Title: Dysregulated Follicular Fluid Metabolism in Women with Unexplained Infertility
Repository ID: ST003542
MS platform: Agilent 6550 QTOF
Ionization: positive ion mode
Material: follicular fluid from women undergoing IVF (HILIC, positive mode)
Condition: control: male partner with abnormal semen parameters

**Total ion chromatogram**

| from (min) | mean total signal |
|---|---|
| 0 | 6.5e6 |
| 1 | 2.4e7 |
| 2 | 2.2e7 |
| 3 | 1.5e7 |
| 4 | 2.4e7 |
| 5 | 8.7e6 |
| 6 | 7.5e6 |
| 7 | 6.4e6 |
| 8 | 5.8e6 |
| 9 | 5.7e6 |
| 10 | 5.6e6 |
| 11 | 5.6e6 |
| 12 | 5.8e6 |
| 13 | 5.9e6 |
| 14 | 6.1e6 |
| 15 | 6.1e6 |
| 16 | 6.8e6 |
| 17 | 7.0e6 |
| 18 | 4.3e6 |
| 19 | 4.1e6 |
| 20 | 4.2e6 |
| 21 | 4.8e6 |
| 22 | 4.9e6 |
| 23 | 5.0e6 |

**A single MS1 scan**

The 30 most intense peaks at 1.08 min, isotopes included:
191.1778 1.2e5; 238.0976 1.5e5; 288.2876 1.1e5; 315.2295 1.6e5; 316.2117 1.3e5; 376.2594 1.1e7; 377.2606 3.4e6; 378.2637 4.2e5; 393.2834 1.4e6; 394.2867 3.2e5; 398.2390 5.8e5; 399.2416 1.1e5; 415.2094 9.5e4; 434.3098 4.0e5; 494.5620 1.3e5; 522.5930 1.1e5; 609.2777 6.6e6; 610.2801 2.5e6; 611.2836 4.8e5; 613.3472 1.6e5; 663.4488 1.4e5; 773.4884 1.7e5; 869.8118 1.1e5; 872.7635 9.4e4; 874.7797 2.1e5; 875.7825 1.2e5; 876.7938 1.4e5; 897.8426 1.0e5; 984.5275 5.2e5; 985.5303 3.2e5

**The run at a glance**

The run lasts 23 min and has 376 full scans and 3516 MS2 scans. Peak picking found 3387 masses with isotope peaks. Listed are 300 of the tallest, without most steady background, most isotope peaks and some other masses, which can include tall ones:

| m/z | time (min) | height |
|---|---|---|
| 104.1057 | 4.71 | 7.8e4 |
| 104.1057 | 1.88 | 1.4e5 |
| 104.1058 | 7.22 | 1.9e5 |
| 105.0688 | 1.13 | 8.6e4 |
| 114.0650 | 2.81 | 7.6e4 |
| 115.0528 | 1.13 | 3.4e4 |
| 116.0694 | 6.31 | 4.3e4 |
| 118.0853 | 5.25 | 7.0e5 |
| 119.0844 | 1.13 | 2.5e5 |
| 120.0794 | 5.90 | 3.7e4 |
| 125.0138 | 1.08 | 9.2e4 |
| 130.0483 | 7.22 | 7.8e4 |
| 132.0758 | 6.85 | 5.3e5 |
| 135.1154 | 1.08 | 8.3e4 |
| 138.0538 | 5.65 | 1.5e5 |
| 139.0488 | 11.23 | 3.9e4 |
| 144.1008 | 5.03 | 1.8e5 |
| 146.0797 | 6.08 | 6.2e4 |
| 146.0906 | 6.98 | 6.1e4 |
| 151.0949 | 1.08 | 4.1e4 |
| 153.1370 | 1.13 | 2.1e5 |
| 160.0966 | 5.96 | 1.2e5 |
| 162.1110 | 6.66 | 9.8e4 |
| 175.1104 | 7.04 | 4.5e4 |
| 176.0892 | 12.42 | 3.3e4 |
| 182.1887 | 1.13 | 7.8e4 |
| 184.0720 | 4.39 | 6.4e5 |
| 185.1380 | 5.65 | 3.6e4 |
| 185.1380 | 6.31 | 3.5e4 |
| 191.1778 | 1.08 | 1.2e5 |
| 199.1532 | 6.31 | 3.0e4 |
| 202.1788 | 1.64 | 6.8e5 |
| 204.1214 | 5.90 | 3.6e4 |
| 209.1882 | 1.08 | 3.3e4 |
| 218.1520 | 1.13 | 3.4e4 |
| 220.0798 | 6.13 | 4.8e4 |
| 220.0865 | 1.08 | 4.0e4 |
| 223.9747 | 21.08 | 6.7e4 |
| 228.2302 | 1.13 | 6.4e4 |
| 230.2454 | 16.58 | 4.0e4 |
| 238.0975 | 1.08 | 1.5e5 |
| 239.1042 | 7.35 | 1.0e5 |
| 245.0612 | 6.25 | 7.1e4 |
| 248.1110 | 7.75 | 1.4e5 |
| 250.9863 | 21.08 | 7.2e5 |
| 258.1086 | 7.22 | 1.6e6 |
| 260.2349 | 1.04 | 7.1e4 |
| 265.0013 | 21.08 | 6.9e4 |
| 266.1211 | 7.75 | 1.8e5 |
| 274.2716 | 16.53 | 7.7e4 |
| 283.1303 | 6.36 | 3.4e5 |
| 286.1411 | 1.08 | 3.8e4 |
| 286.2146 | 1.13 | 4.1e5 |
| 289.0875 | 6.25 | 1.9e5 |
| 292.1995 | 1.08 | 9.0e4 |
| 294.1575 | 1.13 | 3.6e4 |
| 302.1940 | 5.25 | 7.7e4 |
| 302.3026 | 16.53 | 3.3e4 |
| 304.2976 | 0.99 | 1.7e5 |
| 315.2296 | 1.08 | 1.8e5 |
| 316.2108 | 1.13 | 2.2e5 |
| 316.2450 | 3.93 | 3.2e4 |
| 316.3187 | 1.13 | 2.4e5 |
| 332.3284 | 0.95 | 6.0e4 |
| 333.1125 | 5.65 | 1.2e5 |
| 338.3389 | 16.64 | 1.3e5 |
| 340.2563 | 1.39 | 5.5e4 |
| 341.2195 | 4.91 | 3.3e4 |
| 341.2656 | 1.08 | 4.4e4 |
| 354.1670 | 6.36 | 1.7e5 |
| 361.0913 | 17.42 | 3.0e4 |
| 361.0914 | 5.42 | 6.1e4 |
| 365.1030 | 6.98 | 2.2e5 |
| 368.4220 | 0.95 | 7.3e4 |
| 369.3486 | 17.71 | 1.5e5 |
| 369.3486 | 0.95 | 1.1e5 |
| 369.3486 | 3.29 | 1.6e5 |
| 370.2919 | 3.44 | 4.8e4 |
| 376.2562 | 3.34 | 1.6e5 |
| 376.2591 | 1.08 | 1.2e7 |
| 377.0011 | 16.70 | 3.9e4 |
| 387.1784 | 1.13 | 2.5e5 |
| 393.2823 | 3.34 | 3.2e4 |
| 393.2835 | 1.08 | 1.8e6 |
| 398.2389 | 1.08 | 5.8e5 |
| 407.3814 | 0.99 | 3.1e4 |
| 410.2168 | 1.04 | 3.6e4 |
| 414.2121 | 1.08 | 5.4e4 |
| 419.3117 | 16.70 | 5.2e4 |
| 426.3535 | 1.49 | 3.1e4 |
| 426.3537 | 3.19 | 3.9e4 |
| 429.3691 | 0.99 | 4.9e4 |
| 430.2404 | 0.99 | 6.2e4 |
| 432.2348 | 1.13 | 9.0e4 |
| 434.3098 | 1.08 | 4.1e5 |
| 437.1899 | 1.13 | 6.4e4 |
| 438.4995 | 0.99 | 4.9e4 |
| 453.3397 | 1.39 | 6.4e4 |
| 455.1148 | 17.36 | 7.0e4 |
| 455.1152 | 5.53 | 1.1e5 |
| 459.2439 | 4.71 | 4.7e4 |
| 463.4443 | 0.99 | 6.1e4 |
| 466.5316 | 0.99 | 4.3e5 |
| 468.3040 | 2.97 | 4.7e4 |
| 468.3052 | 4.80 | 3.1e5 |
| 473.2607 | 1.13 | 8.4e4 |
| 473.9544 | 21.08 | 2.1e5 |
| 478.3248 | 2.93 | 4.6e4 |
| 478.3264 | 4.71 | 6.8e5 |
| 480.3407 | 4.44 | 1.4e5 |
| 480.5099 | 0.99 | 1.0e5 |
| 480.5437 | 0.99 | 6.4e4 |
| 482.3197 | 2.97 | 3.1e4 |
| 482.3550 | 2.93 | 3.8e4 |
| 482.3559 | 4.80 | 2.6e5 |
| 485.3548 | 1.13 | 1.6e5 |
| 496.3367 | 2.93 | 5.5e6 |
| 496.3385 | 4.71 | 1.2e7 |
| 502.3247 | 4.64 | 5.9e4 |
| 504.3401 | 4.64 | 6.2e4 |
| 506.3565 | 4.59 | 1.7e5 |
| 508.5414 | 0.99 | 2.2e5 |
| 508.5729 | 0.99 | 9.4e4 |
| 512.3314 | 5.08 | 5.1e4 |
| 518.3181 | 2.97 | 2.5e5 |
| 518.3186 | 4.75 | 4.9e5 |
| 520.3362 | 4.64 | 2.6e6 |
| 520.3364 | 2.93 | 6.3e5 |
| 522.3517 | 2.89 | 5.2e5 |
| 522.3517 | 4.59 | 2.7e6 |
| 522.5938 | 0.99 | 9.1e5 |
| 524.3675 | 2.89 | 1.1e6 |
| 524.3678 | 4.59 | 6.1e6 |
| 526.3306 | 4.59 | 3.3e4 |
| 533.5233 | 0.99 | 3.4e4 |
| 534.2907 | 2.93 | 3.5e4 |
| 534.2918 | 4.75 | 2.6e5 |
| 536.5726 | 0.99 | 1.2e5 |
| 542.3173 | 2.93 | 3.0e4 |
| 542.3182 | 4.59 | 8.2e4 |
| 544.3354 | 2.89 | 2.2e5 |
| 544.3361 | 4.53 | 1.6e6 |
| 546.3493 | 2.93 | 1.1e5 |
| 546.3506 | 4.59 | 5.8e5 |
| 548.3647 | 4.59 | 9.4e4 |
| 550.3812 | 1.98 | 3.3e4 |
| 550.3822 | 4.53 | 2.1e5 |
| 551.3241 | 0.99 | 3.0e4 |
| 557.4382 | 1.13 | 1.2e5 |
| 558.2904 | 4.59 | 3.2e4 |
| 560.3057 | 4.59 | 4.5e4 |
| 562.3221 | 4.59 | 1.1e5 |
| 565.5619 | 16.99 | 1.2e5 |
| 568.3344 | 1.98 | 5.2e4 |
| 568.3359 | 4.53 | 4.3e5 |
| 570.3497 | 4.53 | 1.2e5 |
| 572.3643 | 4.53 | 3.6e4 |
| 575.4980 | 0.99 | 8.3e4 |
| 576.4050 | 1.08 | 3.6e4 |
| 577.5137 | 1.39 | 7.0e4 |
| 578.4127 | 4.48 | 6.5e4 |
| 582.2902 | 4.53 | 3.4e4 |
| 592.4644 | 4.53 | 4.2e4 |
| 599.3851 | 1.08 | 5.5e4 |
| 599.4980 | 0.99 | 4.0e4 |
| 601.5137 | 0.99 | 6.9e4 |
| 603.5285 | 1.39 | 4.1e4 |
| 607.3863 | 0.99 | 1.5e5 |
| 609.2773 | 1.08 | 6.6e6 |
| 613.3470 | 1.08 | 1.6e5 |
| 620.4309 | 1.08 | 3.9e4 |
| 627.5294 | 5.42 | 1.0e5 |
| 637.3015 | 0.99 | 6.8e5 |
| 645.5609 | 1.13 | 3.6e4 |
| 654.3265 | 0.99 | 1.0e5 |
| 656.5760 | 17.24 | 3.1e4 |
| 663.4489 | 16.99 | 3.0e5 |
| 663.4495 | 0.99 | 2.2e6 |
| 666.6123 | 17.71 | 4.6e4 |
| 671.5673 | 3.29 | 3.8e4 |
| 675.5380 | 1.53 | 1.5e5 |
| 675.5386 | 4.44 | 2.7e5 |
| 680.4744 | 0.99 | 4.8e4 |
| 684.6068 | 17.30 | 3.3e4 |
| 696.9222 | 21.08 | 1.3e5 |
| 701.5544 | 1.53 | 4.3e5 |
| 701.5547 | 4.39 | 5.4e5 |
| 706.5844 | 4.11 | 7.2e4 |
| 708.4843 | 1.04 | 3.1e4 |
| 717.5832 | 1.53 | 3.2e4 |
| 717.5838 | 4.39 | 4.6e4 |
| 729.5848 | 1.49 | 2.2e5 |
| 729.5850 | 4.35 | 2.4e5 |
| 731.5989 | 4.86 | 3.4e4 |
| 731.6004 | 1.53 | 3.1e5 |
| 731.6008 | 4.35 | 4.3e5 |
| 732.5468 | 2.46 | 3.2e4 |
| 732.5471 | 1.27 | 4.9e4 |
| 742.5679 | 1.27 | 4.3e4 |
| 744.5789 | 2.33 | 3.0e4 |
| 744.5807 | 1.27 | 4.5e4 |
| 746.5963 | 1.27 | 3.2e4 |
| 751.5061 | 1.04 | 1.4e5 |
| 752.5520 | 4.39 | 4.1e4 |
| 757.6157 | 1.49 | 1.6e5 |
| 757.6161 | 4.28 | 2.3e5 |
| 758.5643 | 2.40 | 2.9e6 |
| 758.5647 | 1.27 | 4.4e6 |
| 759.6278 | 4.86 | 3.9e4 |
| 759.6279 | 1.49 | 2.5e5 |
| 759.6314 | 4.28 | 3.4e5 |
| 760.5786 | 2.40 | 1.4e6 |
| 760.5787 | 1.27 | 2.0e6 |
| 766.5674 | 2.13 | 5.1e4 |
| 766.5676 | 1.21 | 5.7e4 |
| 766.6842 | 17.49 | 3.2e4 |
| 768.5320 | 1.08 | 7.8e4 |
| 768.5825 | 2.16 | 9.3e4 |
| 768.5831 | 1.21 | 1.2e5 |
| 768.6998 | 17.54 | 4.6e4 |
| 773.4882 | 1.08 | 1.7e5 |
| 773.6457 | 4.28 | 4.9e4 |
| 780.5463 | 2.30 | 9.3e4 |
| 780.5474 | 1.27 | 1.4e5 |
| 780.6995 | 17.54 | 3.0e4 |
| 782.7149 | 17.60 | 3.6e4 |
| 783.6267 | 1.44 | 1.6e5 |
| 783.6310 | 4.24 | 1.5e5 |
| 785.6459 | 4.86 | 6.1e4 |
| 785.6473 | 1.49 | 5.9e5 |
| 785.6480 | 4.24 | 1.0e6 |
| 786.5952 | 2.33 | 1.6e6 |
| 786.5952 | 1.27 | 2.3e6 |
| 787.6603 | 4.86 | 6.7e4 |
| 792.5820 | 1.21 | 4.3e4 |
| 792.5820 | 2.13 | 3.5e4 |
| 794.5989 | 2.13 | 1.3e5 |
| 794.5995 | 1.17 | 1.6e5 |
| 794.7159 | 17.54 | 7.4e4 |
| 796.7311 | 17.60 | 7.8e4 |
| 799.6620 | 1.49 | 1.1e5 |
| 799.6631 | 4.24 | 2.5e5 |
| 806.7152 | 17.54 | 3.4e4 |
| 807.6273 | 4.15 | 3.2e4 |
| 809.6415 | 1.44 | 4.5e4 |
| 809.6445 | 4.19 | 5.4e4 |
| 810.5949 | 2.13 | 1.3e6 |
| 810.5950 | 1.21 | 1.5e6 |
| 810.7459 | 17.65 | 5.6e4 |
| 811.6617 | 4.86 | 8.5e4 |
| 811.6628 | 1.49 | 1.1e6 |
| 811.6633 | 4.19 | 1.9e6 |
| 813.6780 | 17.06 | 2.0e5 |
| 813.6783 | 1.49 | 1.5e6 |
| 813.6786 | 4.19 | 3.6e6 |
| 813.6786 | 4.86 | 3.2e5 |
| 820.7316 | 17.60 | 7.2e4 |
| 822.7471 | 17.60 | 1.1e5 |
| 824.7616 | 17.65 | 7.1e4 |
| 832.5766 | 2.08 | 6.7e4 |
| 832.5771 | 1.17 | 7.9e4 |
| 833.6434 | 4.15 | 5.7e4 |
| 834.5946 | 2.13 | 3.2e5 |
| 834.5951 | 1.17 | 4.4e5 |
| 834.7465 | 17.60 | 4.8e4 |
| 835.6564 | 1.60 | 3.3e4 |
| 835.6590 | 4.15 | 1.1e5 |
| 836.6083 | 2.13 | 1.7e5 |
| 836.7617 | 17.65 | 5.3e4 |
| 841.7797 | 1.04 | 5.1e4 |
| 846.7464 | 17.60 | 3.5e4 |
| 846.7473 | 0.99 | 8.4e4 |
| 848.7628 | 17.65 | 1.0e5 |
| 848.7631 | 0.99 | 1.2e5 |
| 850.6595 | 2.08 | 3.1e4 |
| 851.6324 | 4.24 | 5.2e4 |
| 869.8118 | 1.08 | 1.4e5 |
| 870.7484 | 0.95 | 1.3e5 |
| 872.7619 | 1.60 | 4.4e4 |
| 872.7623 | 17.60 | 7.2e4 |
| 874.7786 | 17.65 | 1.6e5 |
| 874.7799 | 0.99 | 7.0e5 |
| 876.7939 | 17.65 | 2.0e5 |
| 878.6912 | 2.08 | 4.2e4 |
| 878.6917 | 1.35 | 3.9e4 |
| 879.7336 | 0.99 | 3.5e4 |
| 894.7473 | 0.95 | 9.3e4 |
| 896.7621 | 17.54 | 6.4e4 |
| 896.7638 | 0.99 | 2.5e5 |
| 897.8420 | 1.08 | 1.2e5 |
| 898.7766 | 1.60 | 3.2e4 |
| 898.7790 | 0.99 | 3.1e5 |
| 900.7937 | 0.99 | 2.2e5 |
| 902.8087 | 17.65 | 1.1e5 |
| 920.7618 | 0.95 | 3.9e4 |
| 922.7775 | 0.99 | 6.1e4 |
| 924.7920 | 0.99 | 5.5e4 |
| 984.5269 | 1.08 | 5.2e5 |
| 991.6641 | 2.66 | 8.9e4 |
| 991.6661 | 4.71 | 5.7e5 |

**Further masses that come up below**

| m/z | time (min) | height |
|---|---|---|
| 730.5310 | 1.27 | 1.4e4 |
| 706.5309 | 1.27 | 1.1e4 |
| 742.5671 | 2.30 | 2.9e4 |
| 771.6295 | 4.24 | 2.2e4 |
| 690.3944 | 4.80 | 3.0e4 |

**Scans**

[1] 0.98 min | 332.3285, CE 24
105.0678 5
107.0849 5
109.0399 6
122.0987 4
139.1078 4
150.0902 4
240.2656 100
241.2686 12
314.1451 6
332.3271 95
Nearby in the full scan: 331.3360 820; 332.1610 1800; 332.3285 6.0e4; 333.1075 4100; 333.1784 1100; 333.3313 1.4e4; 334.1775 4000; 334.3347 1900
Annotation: [M]+ of C23H42N; probably Benzyl-dimethyl-tetradecylammonium, CCCCCCCCCCCCCC[N+](C)(C)Cc1ccccc1 or a near isomer. Class: Benzene and substituted derivatives. A better scan would help confirm this.
Assigned peaks:
107.0849: C8H11+
240.2656: C16H34N+ (loss of C7H8)
332.3271: precursor

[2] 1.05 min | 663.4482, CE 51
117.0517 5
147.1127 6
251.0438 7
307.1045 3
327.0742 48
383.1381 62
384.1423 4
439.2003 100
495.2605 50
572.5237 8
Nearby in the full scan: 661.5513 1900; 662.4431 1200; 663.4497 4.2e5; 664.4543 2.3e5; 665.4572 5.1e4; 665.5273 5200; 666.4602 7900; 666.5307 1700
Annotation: [M+H]+ of C42H63O4P; probably Tris(2,4-di-tert-butylphenyl)phosphate, CC(C)(C)c1ccc(OP(=O)(Oc2ccc(C(C)(C)C)cc2C(C)(C)C)Oc2ccc(C(C)(C)C)cc2C(C)(C)C)c(C(C)(C)C)c1 or a near isomer. Class: Organic phosphoric acids and derivatives.
Possible structures for C42H63O4P [M+H]+ (probability):
Tris(2,4-di-tert-butylphenyl)phosphate, CC(C)(C)c1ccc(OP(=O)(Oc2ccc(C(C)(C)C)cc2C(C)(C)C)Oc2ccc(C(C)(C)C)cc2C(C)(C)C)c(C(C)(C)C)c1 (0.41)
tris(3,5-ditert-butylphenyl) phosphate, CC(C)(C)c1cc(OP(=O)(Oc2cc(C(C)(C)C)cc(C(C)(C)C)c2)Oc2cc(C(C)(C)C)cc(C(C)(C)C)c2)cc(C(C)(C)C)c1 (0.03)
other (0.56)
Assigned peaks:
251.0438: C12H12O4P+
327.0742: C18H16O4P+
383.1381: C22H24O4P+
439.2003: C26H32O4P+
495.2605: C30H40O4P+

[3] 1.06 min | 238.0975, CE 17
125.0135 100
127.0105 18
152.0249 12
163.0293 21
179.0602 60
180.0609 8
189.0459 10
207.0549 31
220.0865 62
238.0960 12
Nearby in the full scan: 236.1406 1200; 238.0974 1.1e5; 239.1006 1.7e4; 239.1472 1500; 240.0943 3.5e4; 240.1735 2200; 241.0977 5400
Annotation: C13H16ClNO, seen as [M+H]+; assigned to Ketamine, CNC1(c2ccccc2Cl)CCCCC1=O.
Possible structures for C13H16ClNO [M+H]+ (probability):
Ketamine, CNC1(c2ccccc2Cl)CCCCC1=O (0.93)
other (0.07)
Assigned peaks:
125.0135: C7H6Cl+ chlorobenzyl
152.0249: C8H7ClN+ (loss of C5H10O)
163.0293: C10H8Cl+ (loss of C3H9NO)
179.0602: C11H12Cl+ (loss of C2H5NO)
207.0549: C12H12ClO+ (loss of CH5N)
220.0865: C13H15ClN+ (loss of H2O)
238.0960: precursor

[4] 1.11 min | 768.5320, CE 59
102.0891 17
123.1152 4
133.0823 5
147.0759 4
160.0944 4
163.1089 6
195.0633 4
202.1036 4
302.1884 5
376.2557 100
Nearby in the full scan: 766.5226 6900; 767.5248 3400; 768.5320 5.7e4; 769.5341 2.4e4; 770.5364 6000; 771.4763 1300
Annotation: [2M+NH4]+ of C21H33N3O3; best candidate, uncertain: CC(C)(C)C(=O)Nc1cc(NC(=O)C(C)(C)C)cc(NC(=O)C(C)(C)C)c1. Another ion of the same compound would help confirm this.
Assigned peaks:
160.0944: C7H14NO3+
195.0633: C10H11O4+
302.1884: C22H24N+
376.2557: C21H34N3O3+

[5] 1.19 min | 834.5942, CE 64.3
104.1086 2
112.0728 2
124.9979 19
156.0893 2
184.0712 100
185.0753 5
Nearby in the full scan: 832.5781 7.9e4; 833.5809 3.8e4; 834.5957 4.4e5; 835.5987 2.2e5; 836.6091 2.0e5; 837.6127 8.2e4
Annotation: Level 3: PC 40:6 | C48H84NO8P | [M+H]+. Sum composition; the individual chains are not resolved.
Assigned peaks:
124.9979: C2H6O4P+
184.0712: C5H15NO4P+

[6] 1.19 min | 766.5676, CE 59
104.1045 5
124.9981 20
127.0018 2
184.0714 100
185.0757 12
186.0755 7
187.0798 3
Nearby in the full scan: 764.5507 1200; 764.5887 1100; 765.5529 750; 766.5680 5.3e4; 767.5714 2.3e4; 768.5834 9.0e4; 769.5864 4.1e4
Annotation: Lipid: PC O-36:5 (C44H80NO7P, [M+H]+).
Assigned peaks:
124.9981: C2H6O4P+
184.0714: C5H15NO4P+

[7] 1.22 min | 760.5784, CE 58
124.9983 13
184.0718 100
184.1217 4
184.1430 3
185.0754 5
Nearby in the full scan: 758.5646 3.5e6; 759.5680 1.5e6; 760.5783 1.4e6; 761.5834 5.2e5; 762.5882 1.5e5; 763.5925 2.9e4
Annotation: [M+H]+ of PC 34:1, C42H82NO8P (rule-based lipid annotation). Sum composition; the individual chains are not resolved.
Assigned peaks:
124.9983: C2H6O4P+
184.0718: C5H15NO4P+

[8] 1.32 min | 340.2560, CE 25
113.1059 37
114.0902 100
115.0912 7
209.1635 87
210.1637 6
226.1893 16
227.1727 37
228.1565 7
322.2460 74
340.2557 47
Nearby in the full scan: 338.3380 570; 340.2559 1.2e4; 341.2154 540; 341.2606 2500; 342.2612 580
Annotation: [M+H]+ of C18H33N3O3; a weak lead is O=C1CCCCCNC(=O)CCCCCNC(=O)CCCCCN1 or something close to it.
Possible structures for C18H33N3O3 [M+H]+ (probability):
O=C1CCCCCNC(=O)CCCCCNC(=O)CCCCCN1 (0.42)
other (0.58)
Assigned peaks:
113.1059: C6H13N2+
114.0902: C6H12NO+
209.1635: C12H21N2O+
226.1893: C12H24N3O+
227.1727: C12H23N2O2+
228.1565: C12H22NO3+
322.2460: C18H32N3O2+ (loss of H2O)
340.2557: precursor

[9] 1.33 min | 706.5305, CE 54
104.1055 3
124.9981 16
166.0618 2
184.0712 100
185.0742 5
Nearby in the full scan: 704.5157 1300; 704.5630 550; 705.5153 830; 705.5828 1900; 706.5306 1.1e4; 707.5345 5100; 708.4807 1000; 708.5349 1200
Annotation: Fragments are those of a phosphatidylcholine. Mass fits PC 30:0, C38H76NO8P, as [M+H]+. Sum composition; the individual chains are not resolved.
Assigned peaks:
124.9981: C2H6O4P+
184.0712: C5H15NO4P+

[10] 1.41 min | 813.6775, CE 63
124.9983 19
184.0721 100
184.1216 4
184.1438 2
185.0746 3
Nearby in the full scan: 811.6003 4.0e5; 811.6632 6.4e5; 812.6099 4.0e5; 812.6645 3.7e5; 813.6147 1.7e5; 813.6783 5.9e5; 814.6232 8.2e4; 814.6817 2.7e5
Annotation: [M+H]+ of SM 42:2;O2, C47H93N2O6P (rule-based lipid annotation).
Assigned peaks:
124.9983: C2H6O4P+
184.0721: C5H15NO4P+

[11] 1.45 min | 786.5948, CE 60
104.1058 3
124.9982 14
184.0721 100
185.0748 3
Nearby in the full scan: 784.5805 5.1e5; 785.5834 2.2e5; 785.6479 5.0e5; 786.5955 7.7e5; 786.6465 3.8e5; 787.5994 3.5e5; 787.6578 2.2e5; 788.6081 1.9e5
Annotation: [M+H]+ of PC 36:2, C44H84NO8P (rule-based lipid annotation).
Assigned peaks:
124.9982: C2H6O4P+
184.0721: C5H15NO4P+

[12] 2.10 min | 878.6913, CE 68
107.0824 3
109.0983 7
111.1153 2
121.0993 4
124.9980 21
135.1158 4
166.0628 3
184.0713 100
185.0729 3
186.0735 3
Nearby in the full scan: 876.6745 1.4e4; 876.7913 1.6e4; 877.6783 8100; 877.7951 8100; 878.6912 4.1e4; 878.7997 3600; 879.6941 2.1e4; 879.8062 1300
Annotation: ether phosphatidylcholine; PC O-44:5; C52H96NO7P; [M+H]+. Sum composition; the individual chains are not resolved.
Assigned peaks:
124.9980: C2H6O4P+
135.1158: C10H15+
184.0713: C5H15NO4P+

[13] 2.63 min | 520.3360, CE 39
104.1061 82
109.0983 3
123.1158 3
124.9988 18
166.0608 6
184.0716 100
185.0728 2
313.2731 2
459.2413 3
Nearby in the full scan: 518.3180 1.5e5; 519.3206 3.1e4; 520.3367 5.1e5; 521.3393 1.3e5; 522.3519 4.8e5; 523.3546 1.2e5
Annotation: lysophosphatidylcholine; LPC 18:2; C26H50NO7P; [M+H]+.
Assigned peaks:
104.1061: C5H14NO+
124.9988: C2H6O4P+
166.0608: C5H13NO3P+
184.0716: C5H15NO4P+

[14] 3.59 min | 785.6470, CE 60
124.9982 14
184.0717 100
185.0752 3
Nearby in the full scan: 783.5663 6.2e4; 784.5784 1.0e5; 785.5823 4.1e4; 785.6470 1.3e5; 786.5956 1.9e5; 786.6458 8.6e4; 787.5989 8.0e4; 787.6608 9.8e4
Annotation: Level 3: SM 40:2;O2 | C45H89N2O6P | [M+H]+. Sum composition; the individual chains are not resolved.
Assigned peaks:
124.9982: C2H6O4P+
184.0717: C5H15NO4P+

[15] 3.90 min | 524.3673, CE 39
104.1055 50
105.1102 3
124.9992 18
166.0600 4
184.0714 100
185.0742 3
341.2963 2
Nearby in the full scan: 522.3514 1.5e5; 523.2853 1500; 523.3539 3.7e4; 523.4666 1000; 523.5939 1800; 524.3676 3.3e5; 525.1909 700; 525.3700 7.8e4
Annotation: LPC 18:0, C26H54NO7P, [M+H]+; lysophosphatidylcholine by its class-specific fragments. Branching and the place of the chain on the backbone are not determined.
Assigned peaks:
104.1055: C5H14NO+
124.9992: C2H6O4P+
184.0714: C5H15NO4P+

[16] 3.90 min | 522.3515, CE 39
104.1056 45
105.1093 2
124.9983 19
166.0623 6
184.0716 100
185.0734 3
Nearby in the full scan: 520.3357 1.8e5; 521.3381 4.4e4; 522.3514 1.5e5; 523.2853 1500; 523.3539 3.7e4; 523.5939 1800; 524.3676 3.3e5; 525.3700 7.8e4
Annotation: LPC 18:1, C26H52NO7P, [M+H]+; lysophosphatidylcholine by its class-specific fragments. Double-bond position and branching are not determined.
Assigned peaks:
104.1056: C5H14NO+
124.9983: C2H6O4P+
184.0716: C5H15NO4P+

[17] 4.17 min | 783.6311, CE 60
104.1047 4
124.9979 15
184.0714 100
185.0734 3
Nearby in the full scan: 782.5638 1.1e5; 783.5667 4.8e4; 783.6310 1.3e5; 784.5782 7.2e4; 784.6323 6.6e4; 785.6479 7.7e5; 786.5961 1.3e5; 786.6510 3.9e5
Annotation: Level 3: SM 40:3;O2 | C45H87N2O6P | [M+H]+. Only the total of carbons and double bonds is known.
Assigned peaks:
184.0714: C5H15NO4P+

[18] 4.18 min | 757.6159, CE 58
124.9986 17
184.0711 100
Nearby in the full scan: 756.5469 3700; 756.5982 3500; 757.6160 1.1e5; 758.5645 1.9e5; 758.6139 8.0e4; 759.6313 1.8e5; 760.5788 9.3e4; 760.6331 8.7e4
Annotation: sphingomyelin; SM 38:2;O2; C43H85N2O6P; [M+H]+.
Assigned peaks:
124.9986: C2H6O4P+
184.0711: C5H15NO4P+

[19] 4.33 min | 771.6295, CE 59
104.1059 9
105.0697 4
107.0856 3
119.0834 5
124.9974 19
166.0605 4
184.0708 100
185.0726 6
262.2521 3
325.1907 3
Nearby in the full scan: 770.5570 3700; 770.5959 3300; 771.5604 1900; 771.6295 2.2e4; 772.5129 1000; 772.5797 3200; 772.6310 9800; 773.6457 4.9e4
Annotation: Lipid: SM 39:2;O2 (C44H87N2O6P, [M+H]+).
Assigned peaks:
104.1059: C5H14NO+
124.9974: C4HN2O3+
184.0708: C5H15NO4P+

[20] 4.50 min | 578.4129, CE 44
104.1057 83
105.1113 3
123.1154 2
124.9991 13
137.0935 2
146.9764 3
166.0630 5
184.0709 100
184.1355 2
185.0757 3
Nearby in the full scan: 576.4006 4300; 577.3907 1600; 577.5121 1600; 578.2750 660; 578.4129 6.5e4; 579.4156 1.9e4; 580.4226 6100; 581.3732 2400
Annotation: Lipid LPC 22:1 (C30H60NO7P, [M+H]+); chains and positions are not fixed.
Assigned peaks:
104.1057: C5H14NO+
124.9991: C2H6O4P+
166.0630: C12H8N+
184.0709: C5H15NO4P+

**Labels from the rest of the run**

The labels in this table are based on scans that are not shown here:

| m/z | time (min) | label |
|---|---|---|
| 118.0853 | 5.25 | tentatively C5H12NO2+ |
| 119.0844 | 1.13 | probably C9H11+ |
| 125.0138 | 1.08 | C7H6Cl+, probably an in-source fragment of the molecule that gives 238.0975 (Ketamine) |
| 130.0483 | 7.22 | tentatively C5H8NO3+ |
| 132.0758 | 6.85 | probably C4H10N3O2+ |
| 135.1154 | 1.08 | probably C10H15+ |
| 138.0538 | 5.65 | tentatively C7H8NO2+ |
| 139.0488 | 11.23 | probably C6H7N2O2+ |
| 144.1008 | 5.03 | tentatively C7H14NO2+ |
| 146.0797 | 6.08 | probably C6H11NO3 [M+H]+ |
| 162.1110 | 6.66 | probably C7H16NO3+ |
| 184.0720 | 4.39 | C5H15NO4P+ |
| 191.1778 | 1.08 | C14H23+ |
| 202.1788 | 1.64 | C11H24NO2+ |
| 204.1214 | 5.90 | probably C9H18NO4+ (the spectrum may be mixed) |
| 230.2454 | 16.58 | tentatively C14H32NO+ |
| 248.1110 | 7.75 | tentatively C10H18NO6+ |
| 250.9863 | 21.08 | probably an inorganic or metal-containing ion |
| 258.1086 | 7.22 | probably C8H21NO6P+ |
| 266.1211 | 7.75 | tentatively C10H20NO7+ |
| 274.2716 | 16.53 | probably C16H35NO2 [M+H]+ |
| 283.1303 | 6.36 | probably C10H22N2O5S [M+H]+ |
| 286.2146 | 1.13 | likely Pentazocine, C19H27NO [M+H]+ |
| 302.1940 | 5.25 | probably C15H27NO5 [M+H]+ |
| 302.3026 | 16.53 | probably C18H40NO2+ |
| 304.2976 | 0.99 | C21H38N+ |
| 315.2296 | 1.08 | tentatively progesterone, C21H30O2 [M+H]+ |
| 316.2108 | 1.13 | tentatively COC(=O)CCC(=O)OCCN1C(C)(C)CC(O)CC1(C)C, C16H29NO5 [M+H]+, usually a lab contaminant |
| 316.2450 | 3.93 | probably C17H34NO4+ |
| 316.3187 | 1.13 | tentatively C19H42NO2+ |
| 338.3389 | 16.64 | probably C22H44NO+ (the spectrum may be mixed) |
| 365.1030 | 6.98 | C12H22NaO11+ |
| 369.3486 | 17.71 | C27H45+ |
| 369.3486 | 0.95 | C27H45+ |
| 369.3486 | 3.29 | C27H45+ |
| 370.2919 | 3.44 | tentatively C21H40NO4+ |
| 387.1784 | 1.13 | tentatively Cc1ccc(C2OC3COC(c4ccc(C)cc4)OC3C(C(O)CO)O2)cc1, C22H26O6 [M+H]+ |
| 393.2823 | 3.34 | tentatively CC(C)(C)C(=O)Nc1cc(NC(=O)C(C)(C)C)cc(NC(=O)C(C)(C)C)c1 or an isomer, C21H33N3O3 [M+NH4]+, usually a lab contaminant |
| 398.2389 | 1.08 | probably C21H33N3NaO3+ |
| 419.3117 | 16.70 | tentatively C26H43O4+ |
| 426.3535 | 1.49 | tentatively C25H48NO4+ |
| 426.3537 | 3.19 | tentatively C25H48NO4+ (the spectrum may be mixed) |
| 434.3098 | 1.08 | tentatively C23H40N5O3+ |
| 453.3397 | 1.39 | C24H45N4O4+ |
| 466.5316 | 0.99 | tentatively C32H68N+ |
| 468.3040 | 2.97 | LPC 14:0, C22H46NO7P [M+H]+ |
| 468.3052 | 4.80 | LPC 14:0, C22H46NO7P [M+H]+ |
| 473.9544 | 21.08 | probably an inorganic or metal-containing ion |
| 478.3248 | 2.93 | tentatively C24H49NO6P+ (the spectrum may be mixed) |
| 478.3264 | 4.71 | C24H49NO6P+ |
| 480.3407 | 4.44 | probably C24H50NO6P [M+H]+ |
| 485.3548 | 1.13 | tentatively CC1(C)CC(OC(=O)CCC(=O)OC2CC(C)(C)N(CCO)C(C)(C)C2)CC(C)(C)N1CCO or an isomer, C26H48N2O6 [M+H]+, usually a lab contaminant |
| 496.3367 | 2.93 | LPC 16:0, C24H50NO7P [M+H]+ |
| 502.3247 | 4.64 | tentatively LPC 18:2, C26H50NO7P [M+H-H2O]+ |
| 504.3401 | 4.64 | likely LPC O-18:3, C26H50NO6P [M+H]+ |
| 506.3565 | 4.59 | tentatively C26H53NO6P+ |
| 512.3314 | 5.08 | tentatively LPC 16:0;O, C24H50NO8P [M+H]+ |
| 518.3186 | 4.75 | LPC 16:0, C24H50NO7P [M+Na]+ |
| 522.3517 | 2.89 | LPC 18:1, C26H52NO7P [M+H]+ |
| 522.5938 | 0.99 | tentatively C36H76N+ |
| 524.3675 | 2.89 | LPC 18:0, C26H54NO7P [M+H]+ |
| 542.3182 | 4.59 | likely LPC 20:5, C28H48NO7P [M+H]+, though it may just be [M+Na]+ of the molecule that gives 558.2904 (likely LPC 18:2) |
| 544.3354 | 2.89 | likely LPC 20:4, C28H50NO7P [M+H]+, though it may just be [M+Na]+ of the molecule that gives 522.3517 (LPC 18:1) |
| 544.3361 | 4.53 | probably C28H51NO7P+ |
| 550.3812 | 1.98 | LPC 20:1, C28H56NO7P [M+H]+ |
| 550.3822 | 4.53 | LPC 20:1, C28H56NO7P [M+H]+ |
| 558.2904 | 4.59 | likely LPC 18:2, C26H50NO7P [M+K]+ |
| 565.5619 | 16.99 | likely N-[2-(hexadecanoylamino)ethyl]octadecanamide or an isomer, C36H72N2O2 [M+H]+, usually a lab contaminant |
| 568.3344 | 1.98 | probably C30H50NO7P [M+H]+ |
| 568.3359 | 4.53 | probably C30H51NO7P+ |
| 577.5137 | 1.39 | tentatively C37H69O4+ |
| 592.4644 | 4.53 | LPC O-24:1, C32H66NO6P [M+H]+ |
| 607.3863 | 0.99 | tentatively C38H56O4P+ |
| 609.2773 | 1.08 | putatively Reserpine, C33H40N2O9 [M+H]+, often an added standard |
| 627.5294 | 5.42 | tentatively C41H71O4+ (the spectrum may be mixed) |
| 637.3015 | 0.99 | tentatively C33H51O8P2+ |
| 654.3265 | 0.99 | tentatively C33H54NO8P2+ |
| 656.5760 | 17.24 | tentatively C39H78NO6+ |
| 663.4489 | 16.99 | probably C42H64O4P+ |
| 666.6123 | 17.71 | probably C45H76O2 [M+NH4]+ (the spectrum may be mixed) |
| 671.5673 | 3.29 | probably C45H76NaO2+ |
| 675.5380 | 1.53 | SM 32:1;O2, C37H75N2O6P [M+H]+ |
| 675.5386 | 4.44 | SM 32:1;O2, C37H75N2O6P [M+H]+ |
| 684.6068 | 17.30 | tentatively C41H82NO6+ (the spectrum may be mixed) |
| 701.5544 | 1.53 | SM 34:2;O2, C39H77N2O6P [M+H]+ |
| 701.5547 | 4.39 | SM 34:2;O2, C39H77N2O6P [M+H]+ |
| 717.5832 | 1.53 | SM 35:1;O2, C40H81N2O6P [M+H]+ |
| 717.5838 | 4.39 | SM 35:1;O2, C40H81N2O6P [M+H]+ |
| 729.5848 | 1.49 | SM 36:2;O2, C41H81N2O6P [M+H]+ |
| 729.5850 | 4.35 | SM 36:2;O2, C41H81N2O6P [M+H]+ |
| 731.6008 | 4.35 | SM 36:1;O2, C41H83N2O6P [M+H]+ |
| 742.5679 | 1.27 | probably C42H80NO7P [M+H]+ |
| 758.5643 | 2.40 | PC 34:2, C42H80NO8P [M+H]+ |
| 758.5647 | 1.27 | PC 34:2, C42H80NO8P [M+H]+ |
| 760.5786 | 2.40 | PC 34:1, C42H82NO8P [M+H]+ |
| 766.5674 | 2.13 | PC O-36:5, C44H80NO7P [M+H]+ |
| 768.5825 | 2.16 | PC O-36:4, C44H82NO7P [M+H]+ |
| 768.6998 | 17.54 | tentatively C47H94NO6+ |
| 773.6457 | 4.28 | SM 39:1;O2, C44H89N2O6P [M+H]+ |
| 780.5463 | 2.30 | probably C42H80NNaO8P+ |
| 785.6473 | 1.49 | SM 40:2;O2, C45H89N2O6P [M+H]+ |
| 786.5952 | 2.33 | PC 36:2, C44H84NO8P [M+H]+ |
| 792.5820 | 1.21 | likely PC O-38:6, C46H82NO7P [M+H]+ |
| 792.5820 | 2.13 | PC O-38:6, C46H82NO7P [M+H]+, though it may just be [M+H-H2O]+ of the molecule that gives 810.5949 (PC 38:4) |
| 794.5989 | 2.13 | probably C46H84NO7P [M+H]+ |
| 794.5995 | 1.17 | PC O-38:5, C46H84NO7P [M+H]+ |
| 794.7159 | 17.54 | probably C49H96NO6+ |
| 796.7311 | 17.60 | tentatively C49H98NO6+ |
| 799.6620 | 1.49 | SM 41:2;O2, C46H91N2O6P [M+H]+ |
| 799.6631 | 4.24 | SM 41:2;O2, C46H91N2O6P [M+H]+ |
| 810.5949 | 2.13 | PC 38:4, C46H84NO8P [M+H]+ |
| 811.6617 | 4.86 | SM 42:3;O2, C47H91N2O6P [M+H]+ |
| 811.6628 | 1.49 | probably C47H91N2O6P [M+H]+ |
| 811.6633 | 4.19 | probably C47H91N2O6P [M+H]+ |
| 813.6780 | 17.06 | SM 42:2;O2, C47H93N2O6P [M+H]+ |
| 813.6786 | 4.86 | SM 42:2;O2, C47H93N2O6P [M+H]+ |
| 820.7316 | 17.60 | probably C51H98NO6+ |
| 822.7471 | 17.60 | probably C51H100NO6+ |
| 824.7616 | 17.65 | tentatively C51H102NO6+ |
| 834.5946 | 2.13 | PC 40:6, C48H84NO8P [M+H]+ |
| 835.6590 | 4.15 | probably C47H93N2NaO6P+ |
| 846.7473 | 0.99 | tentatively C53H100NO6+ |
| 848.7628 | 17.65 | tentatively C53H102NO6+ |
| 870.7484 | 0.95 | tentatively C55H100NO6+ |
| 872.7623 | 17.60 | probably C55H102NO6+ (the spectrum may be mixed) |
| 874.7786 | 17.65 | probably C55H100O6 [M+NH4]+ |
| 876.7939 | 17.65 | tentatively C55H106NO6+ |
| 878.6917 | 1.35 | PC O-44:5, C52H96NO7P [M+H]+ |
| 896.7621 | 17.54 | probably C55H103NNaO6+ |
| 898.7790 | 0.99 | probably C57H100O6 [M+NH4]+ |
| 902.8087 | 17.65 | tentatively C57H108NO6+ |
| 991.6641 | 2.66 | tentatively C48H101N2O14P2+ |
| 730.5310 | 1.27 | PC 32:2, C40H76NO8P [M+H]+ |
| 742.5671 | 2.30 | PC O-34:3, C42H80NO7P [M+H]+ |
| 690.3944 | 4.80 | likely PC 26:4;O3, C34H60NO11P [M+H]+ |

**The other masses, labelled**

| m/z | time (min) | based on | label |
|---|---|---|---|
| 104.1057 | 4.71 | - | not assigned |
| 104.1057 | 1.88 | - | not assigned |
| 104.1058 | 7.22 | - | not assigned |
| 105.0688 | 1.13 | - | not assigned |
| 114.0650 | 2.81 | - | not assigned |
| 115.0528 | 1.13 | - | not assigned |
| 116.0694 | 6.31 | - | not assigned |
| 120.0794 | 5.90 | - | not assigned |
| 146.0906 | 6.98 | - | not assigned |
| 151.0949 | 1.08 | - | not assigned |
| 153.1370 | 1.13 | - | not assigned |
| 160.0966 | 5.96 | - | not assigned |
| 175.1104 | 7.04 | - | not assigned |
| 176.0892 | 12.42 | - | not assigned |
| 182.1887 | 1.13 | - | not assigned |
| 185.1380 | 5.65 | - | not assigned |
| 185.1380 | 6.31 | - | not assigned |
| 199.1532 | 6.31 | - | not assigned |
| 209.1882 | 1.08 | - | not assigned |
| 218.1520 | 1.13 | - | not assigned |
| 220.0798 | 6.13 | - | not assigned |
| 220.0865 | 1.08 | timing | probably [M+H-H2O]+ of the molecule that gives 238.0975 (Ketamine) |
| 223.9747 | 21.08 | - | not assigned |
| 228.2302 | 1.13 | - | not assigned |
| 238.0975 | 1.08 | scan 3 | Ketamine, C13H16ClNO [M+H]+ |
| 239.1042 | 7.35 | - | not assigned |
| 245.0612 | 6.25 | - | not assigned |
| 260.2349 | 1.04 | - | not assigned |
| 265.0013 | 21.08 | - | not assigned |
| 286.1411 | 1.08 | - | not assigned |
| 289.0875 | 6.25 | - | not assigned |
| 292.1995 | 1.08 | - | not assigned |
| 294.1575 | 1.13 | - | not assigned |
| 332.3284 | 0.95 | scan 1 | likely Benzyl-dimethyl-tetradecylammonium or an isomer, C23H42N [M]+, usually a lab contaminant |
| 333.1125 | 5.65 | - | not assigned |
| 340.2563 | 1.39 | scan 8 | tentatively O=C1CCCCCNC(=O)CCCCCNC(=O)CCCCCN1 or an isomer, C18H33N3O3 [M+H]+, usually a lab contaminant |
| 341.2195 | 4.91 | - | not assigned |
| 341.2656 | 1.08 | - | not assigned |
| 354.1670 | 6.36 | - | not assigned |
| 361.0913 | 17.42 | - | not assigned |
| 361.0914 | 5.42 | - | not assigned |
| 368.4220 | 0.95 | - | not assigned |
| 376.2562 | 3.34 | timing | probably [M+H]+ of the molecule that gives 393.2823 (C21H33N3O3), usually a lab contaminant |
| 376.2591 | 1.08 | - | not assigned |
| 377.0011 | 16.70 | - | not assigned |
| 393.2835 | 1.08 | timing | probably [M+NH4]+ of the molecule that gives 768.5320 (C21H33N3O3), usually a lab contaminant |
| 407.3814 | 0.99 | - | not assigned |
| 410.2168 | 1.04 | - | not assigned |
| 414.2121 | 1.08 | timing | probably [M+K]+ of the molecule that gives 398.2389 (C21H33N3O3) |
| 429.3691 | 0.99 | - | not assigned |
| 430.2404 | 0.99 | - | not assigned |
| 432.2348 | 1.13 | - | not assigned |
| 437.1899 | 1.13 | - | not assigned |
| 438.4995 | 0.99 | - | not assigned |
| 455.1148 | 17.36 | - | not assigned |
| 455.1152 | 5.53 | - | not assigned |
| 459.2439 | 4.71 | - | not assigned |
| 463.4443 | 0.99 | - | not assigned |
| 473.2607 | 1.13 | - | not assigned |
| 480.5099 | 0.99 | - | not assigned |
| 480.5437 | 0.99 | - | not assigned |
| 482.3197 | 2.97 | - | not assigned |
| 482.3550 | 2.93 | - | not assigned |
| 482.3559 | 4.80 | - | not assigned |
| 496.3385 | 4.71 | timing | probably [M+H]+ of the molecule that gives 518.3186 (LPC 16:0) |
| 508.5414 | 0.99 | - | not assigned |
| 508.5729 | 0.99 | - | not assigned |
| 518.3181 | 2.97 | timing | probably [M+Na]+ of the molecule that gives 496.3367 (LPC 16:0) |
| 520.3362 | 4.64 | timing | probably [M+H]+ of the molecule that gives 558.2904 (likely LPC 18:2) |
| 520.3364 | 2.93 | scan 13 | LPC 18:2, C26H50NO7P [M+H]+ |
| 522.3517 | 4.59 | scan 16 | LPC 18:1, C26H52NO7P [M+H]+ |
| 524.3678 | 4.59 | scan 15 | LPC 18:0, C26H54NO7P [M+H]+ |
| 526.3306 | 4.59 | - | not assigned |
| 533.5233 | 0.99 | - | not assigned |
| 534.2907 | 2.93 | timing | probably [M+K]+ of the molecule that gives 496.3367 (LPC 16:0) |
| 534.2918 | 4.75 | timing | probably [M+K]+ of the molecule that gives 518.3186 (LPC 16:0) |
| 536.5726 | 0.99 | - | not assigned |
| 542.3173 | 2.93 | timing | probably [M+Na]+ of the molecule that gives 520.3364 (LPC 18:2) |
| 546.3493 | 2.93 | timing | probably [M+Na]+ of the molecule that gives 524.3675 (LPC 18:0) |
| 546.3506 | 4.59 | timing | probably [M+Na]+ of the molecule that gives 524.3678 (LPC 18:0) |
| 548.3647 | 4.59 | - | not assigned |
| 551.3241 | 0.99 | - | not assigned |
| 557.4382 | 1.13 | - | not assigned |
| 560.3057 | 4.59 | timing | probably [M+K]+ of the molecule that gives 522.3517 (LPC 18:1) |
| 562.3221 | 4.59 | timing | probably [M+K]+ of the molecule that gives 524.3678 (LPC 18:0) |
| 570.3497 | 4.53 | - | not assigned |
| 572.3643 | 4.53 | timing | probably [M+Na]+ of the molecule that gives 550.3822 (LPC 20:1) |
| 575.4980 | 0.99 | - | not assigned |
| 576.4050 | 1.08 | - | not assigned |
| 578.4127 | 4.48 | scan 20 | LPC 22:1, C30H60NO7P [M+H]+ |
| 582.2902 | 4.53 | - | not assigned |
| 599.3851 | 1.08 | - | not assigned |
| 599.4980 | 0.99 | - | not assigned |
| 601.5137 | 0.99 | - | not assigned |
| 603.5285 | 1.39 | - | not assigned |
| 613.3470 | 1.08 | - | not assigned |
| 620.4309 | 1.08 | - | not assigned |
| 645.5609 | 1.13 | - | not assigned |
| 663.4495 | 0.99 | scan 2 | likely Tris(2,4-di-tert-butylphenyl)phosphate or an isomer, C42H63O4P [M+H]+, usually a lab contaminant |
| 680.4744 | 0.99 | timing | probably [M+NH4]+ of the molecule that gives 663.4495 (likely Tris(2,4-di-tert-butylphenyl)phosphate or an isomer), usually a lab contaminant |
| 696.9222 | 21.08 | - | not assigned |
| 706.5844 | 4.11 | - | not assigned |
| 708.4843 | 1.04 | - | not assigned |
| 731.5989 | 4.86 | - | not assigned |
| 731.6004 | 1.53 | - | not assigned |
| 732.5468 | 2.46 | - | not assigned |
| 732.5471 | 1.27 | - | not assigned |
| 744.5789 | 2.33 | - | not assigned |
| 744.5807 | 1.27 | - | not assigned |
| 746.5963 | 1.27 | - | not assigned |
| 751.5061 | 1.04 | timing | probably [2M+H]+ of the molecule that gives 398.2389 (C21H33N3O3) |
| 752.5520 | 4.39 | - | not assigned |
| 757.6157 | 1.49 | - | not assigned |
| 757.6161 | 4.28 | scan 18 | SM 38:2;O2, C43H85N2O6P [M+H]+ |
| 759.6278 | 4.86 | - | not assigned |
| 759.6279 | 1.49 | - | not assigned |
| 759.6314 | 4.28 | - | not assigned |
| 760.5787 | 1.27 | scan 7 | PC 34:1, C42H82NO8P [M+H]+ |
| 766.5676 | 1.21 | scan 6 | PC O-36:5, C44H80NO7P [M+H]+ |
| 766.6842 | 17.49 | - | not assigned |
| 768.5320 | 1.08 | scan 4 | tentatively CC(C)(C)C(=O)Nc1cc(NC(=O)C(C)(C)C)cc(NC(=O)C(C)(C)C)c1, C21H33N3O3 [2M+NH4]+, usually a lab contaminant |
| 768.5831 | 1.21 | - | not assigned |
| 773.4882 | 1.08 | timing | probably [2M+Na]+ of the molecule that gives 768.5320 (C21H33N3O3), usually a lab contaminant |
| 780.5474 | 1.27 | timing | probably [M+Na]+ of the molecule that gives 758.5647 (PC 34:2) |
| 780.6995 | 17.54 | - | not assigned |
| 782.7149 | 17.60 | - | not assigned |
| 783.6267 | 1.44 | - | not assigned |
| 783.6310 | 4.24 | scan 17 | SM 40:3;O2, C45H87N2O6P [M+H]+ |
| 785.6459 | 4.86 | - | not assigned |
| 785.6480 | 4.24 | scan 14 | SM 40:2;O2, C45H89N2O6P [M+H]+ |
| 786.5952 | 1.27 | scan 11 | PC 36:2, C44H84NO8P [M+H]+ |
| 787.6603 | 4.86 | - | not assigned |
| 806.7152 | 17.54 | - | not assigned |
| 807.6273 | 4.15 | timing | probably [M+Na]+ of the molecule that gives 785.6480 (SM 40:2;O2) |
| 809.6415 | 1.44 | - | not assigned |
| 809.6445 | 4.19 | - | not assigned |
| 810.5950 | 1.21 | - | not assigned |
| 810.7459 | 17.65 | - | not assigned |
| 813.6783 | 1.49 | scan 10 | SM 42:2;O2, C47H93N2O6P [M+H]+ |
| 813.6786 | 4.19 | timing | probably [M+H]+ of the molecule that gives 835.6590 (C47H93N2O6P) |
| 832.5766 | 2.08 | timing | probably [M+Na]+ of the molecule that gives 810.5949 (PC 38:4) |
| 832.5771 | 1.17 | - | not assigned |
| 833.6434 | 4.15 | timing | probably [M+Na]+ of the molecule that gives 811.6633 (C47H91N2O6P) |
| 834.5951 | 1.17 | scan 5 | PC 40:6, C48H84NO8P [M+H]+ |
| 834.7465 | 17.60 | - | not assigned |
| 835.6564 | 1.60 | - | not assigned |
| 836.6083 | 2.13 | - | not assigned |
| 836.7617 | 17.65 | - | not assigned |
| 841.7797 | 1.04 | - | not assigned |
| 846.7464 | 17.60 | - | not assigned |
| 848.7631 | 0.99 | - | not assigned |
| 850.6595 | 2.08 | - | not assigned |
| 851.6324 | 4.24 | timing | probably [M+K]+ of the molecule that gives 835.6590 (C47H93N2O6P) |
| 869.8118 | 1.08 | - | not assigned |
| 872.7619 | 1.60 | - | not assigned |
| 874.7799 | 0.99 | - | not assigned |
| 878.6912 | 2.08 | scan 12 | PC O-44:5, C52H96NO7P [M+H]+ |
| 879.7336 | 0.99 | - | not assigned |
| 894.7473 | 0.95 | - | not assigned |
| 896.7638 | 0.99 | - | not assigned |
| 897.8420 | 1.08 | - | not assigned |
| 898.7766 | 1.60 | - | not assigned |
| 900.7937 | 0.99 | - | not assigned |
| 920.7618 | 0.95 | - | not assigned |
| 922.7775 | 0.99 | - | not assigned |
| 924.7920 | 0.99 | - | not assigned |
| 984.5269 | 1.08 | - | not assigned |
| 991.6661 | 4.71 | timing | probably [2M+H]+ of the molecule that gives 518.3186 (LPC 16:0) |
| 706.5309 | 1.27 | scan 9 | PC 30:0, C38H76NO8P [M+H]+ |
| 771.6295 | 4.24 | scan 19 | SM 39:2;O2, C44H87N2O6P [M+H]+ |

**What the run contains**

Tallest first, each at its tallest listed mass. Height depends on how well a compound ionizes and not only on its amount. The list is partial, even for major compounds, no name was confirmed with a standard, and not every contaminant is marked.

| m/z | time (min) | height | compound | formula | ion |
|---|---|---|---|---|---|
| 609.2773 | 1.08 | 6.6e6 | putatively Reserpine, often an added standard | C33H40N2O9 | [M+H]+ |
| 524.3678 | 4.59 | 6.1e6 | LPC 18:0 | C26H54NO7P | [M+H]+ |
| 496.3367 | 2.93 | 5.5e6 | LPC 16:0 | C24H50NO7P | [M+H]+ |
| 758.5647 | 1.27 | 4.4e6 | PC 34:2 | C42H80NO8P | [M+H]+ |
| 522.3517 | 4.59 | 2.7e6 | LPC 18:1 | C26H52NO7P | [M+H]+ |
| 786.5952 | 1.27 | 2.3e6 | PC 36:2 | C44H84NO8P | [M+H]+ |
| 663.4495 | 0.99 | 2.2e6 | likely Tris(2,4-di-tert-butylphenyl)phosphate or an isomer, usually a lab contaminant | C42H63O4P | [M+H]+ |
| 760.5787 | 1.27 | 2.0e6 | PC 34:1 | C42H82NO8P | [M+H]+ |
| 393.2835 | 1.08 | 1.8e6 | tentatively CC(C)(C)C(=O)Nc1cc(NC(=O)C(C)(C)C)cc(NC(=O)C(C)(C)C)c1, usually a lab contaminant | C21H33N3O3 | probably [M+NH4]+ |
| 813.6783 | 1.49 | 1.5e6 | SM 42:2;O2 | C47H93N2O6P | [M+H]+ |
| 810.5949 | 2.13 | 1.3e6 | PC 38:4 | C46H84NO8P | [M+H]+ |
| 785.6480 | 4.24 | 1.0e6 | SM 40:2;O2 | C45H89N2O6P | [M+H]+ |
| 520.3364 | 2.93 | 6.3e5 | LPC 18:2 | C26H50NO7P | [M+H]+ |
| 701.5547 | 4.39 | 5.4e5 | SM 34:2;O2 | C39H77N2O6P | [M+H]+ |
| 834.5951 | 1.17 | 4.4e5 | PC 40:6 | C48H84NO8P | [M+H]+ |
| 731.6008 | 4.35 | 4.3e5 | SM 36:1;O2 | C41H83N2O6P | [M+H]+ |
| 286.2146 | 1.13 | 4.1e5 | likely Pentazocine | C19H27NO | [M+H]+ |
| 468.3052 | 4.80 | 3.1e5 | LPC 14:0 | C22H46NO7P | [M+H]+ |
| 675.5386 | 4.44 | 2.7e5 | SM 32:1;O2 | C37H75N2O6P | [M+H]+ |
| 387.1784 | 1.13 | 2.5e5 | tentatively Cc1ccc(C2OC3COC(c4ccc(C)cc4)OC3C(C(O)CO)O2)cc1 | C22H26O6 | [M+H]+ |
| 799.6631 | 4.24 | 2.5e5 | SM 41:2;O2 | C46H91N2O6P | [M+H]+ |
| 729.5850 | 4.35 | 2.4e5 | SM 36:2;O2 | C41H81N2O6P | [M+H]+ |
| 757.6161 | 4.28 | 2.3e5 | SM 38:2;O2 | C43H85N2O6P | [M+H]+ |
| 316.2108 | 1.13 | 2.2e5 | tentatively COC(=O)CCC(=O)OCCN1C(C)(C)CC(O)CC1(C)C, usually a lab contaminant | C16H29NO5 | [M+H]+ |
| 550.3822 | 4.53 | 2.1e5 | LPC 20:1 | C28H56NO7P | [M+H]+ |
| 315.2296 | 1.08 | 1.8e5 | tentatively progesterone | C21H30O2 | [M+H]+ |
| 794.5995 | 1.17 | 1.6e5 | PC O-38:5 | C46H84NO7P | [M+H]+ |
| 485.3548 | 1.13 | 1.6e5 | tentatively CC1(C)CC(OC(=O)CCC(=O)OC2CC(C)(C)N(CCO)C(C)(C)C2)CC(C)(C)N1CCO or an isomer, usually a lab contaminant | C26H48N2O6 | [M+H]+ |
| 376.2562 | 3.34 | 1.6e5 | tentatively CC(C)(C)C(=O)Nc1cc(NC(=O)C(C)(C)C)cc(NC(=O)C(C)(C)C)c1 or an isomer, usually a lab contaminant | C21H33N3O3 | probably [M+H]+ |
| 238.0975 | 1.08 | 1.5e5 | Ketamine | C13H16ClNO | [M+H]+ |
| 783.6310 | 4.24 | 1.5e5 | SM 40:3;O2 | C45H87N2O6P | [M+H]+ |
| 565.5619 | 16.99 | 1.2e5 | likely N-[2-(hexadecanoylamino)ethyl]octadecanamide or an isomer, usually a lab contaminant | C36H72N2O2 | [M+H]+ |
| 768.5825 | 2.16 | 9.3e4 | PC O-36:4 | C44H82NO7P | [M+H]+ |
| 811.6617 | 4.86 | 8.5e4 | SM 42:3;O2 | C47H91N2O6P | [M+H]+ |
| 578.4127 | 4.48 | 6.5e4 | LPC 22:1 | C30H60NO7P | [M+H]+ |
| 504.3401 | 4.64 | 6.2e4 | likely LPC O-18:3 | C26H50NO6P | [M+H]+ |
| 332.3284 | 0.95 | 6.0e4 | likely Benzyl-dimethyl-tetradecylammonium or an isomer, usually a lab contaminant | C23H42N | [M]+ |
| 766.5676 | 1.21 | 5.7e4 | PC O-36:5 | C44H80NO7P | [M+H]+ |
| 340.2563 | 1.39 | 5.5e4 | tentatively O=C1CCCCCNC(=O)CCCCCNC(=O)CCCCCN1 or an isomer, usually a lab contaminant | C18H33N3O3 | [M+H]+ |
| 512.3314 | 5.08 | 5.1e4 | tentatively LPC 16:0;O | C24H50NO8P | [M+H]+ |
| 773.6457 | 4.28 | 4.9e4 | SM 39:1;O2 | C44H89N2O6P | [M+H]+ |
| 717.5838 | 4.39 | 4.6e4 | SM 35:1;O2 | C40H81N2O6P | [M+H]+ |
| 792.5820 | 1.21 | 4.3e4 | likely PC O-38:6 | C46H82NO7P | [M+H]+ |
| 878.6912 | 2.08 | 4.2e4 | PC O-44:5 | C52H96NO7P | [M+H]+ |
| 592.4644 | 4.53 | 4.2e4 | LPC O-24:1 | C32H66NO6P | [M+H]+ |
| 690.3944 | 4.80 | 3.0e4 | likely PC 26:4;O3 | C34H60NO11P | [M+H]+ |
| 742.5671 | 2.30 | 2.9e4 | PC O-34:3 | C42H80NO7P | [M+H]+ |
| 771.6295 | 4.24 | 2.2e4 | SM 39:2;O2 | C44H87N2O6P | [M+H]+ |
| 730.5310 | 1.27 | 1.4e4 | PC 32:2 | C40H76NO8P | [M+H]+ |
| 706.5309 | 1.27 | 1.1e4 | PC 30:0 | C38H76NO8P | [M+H]+ |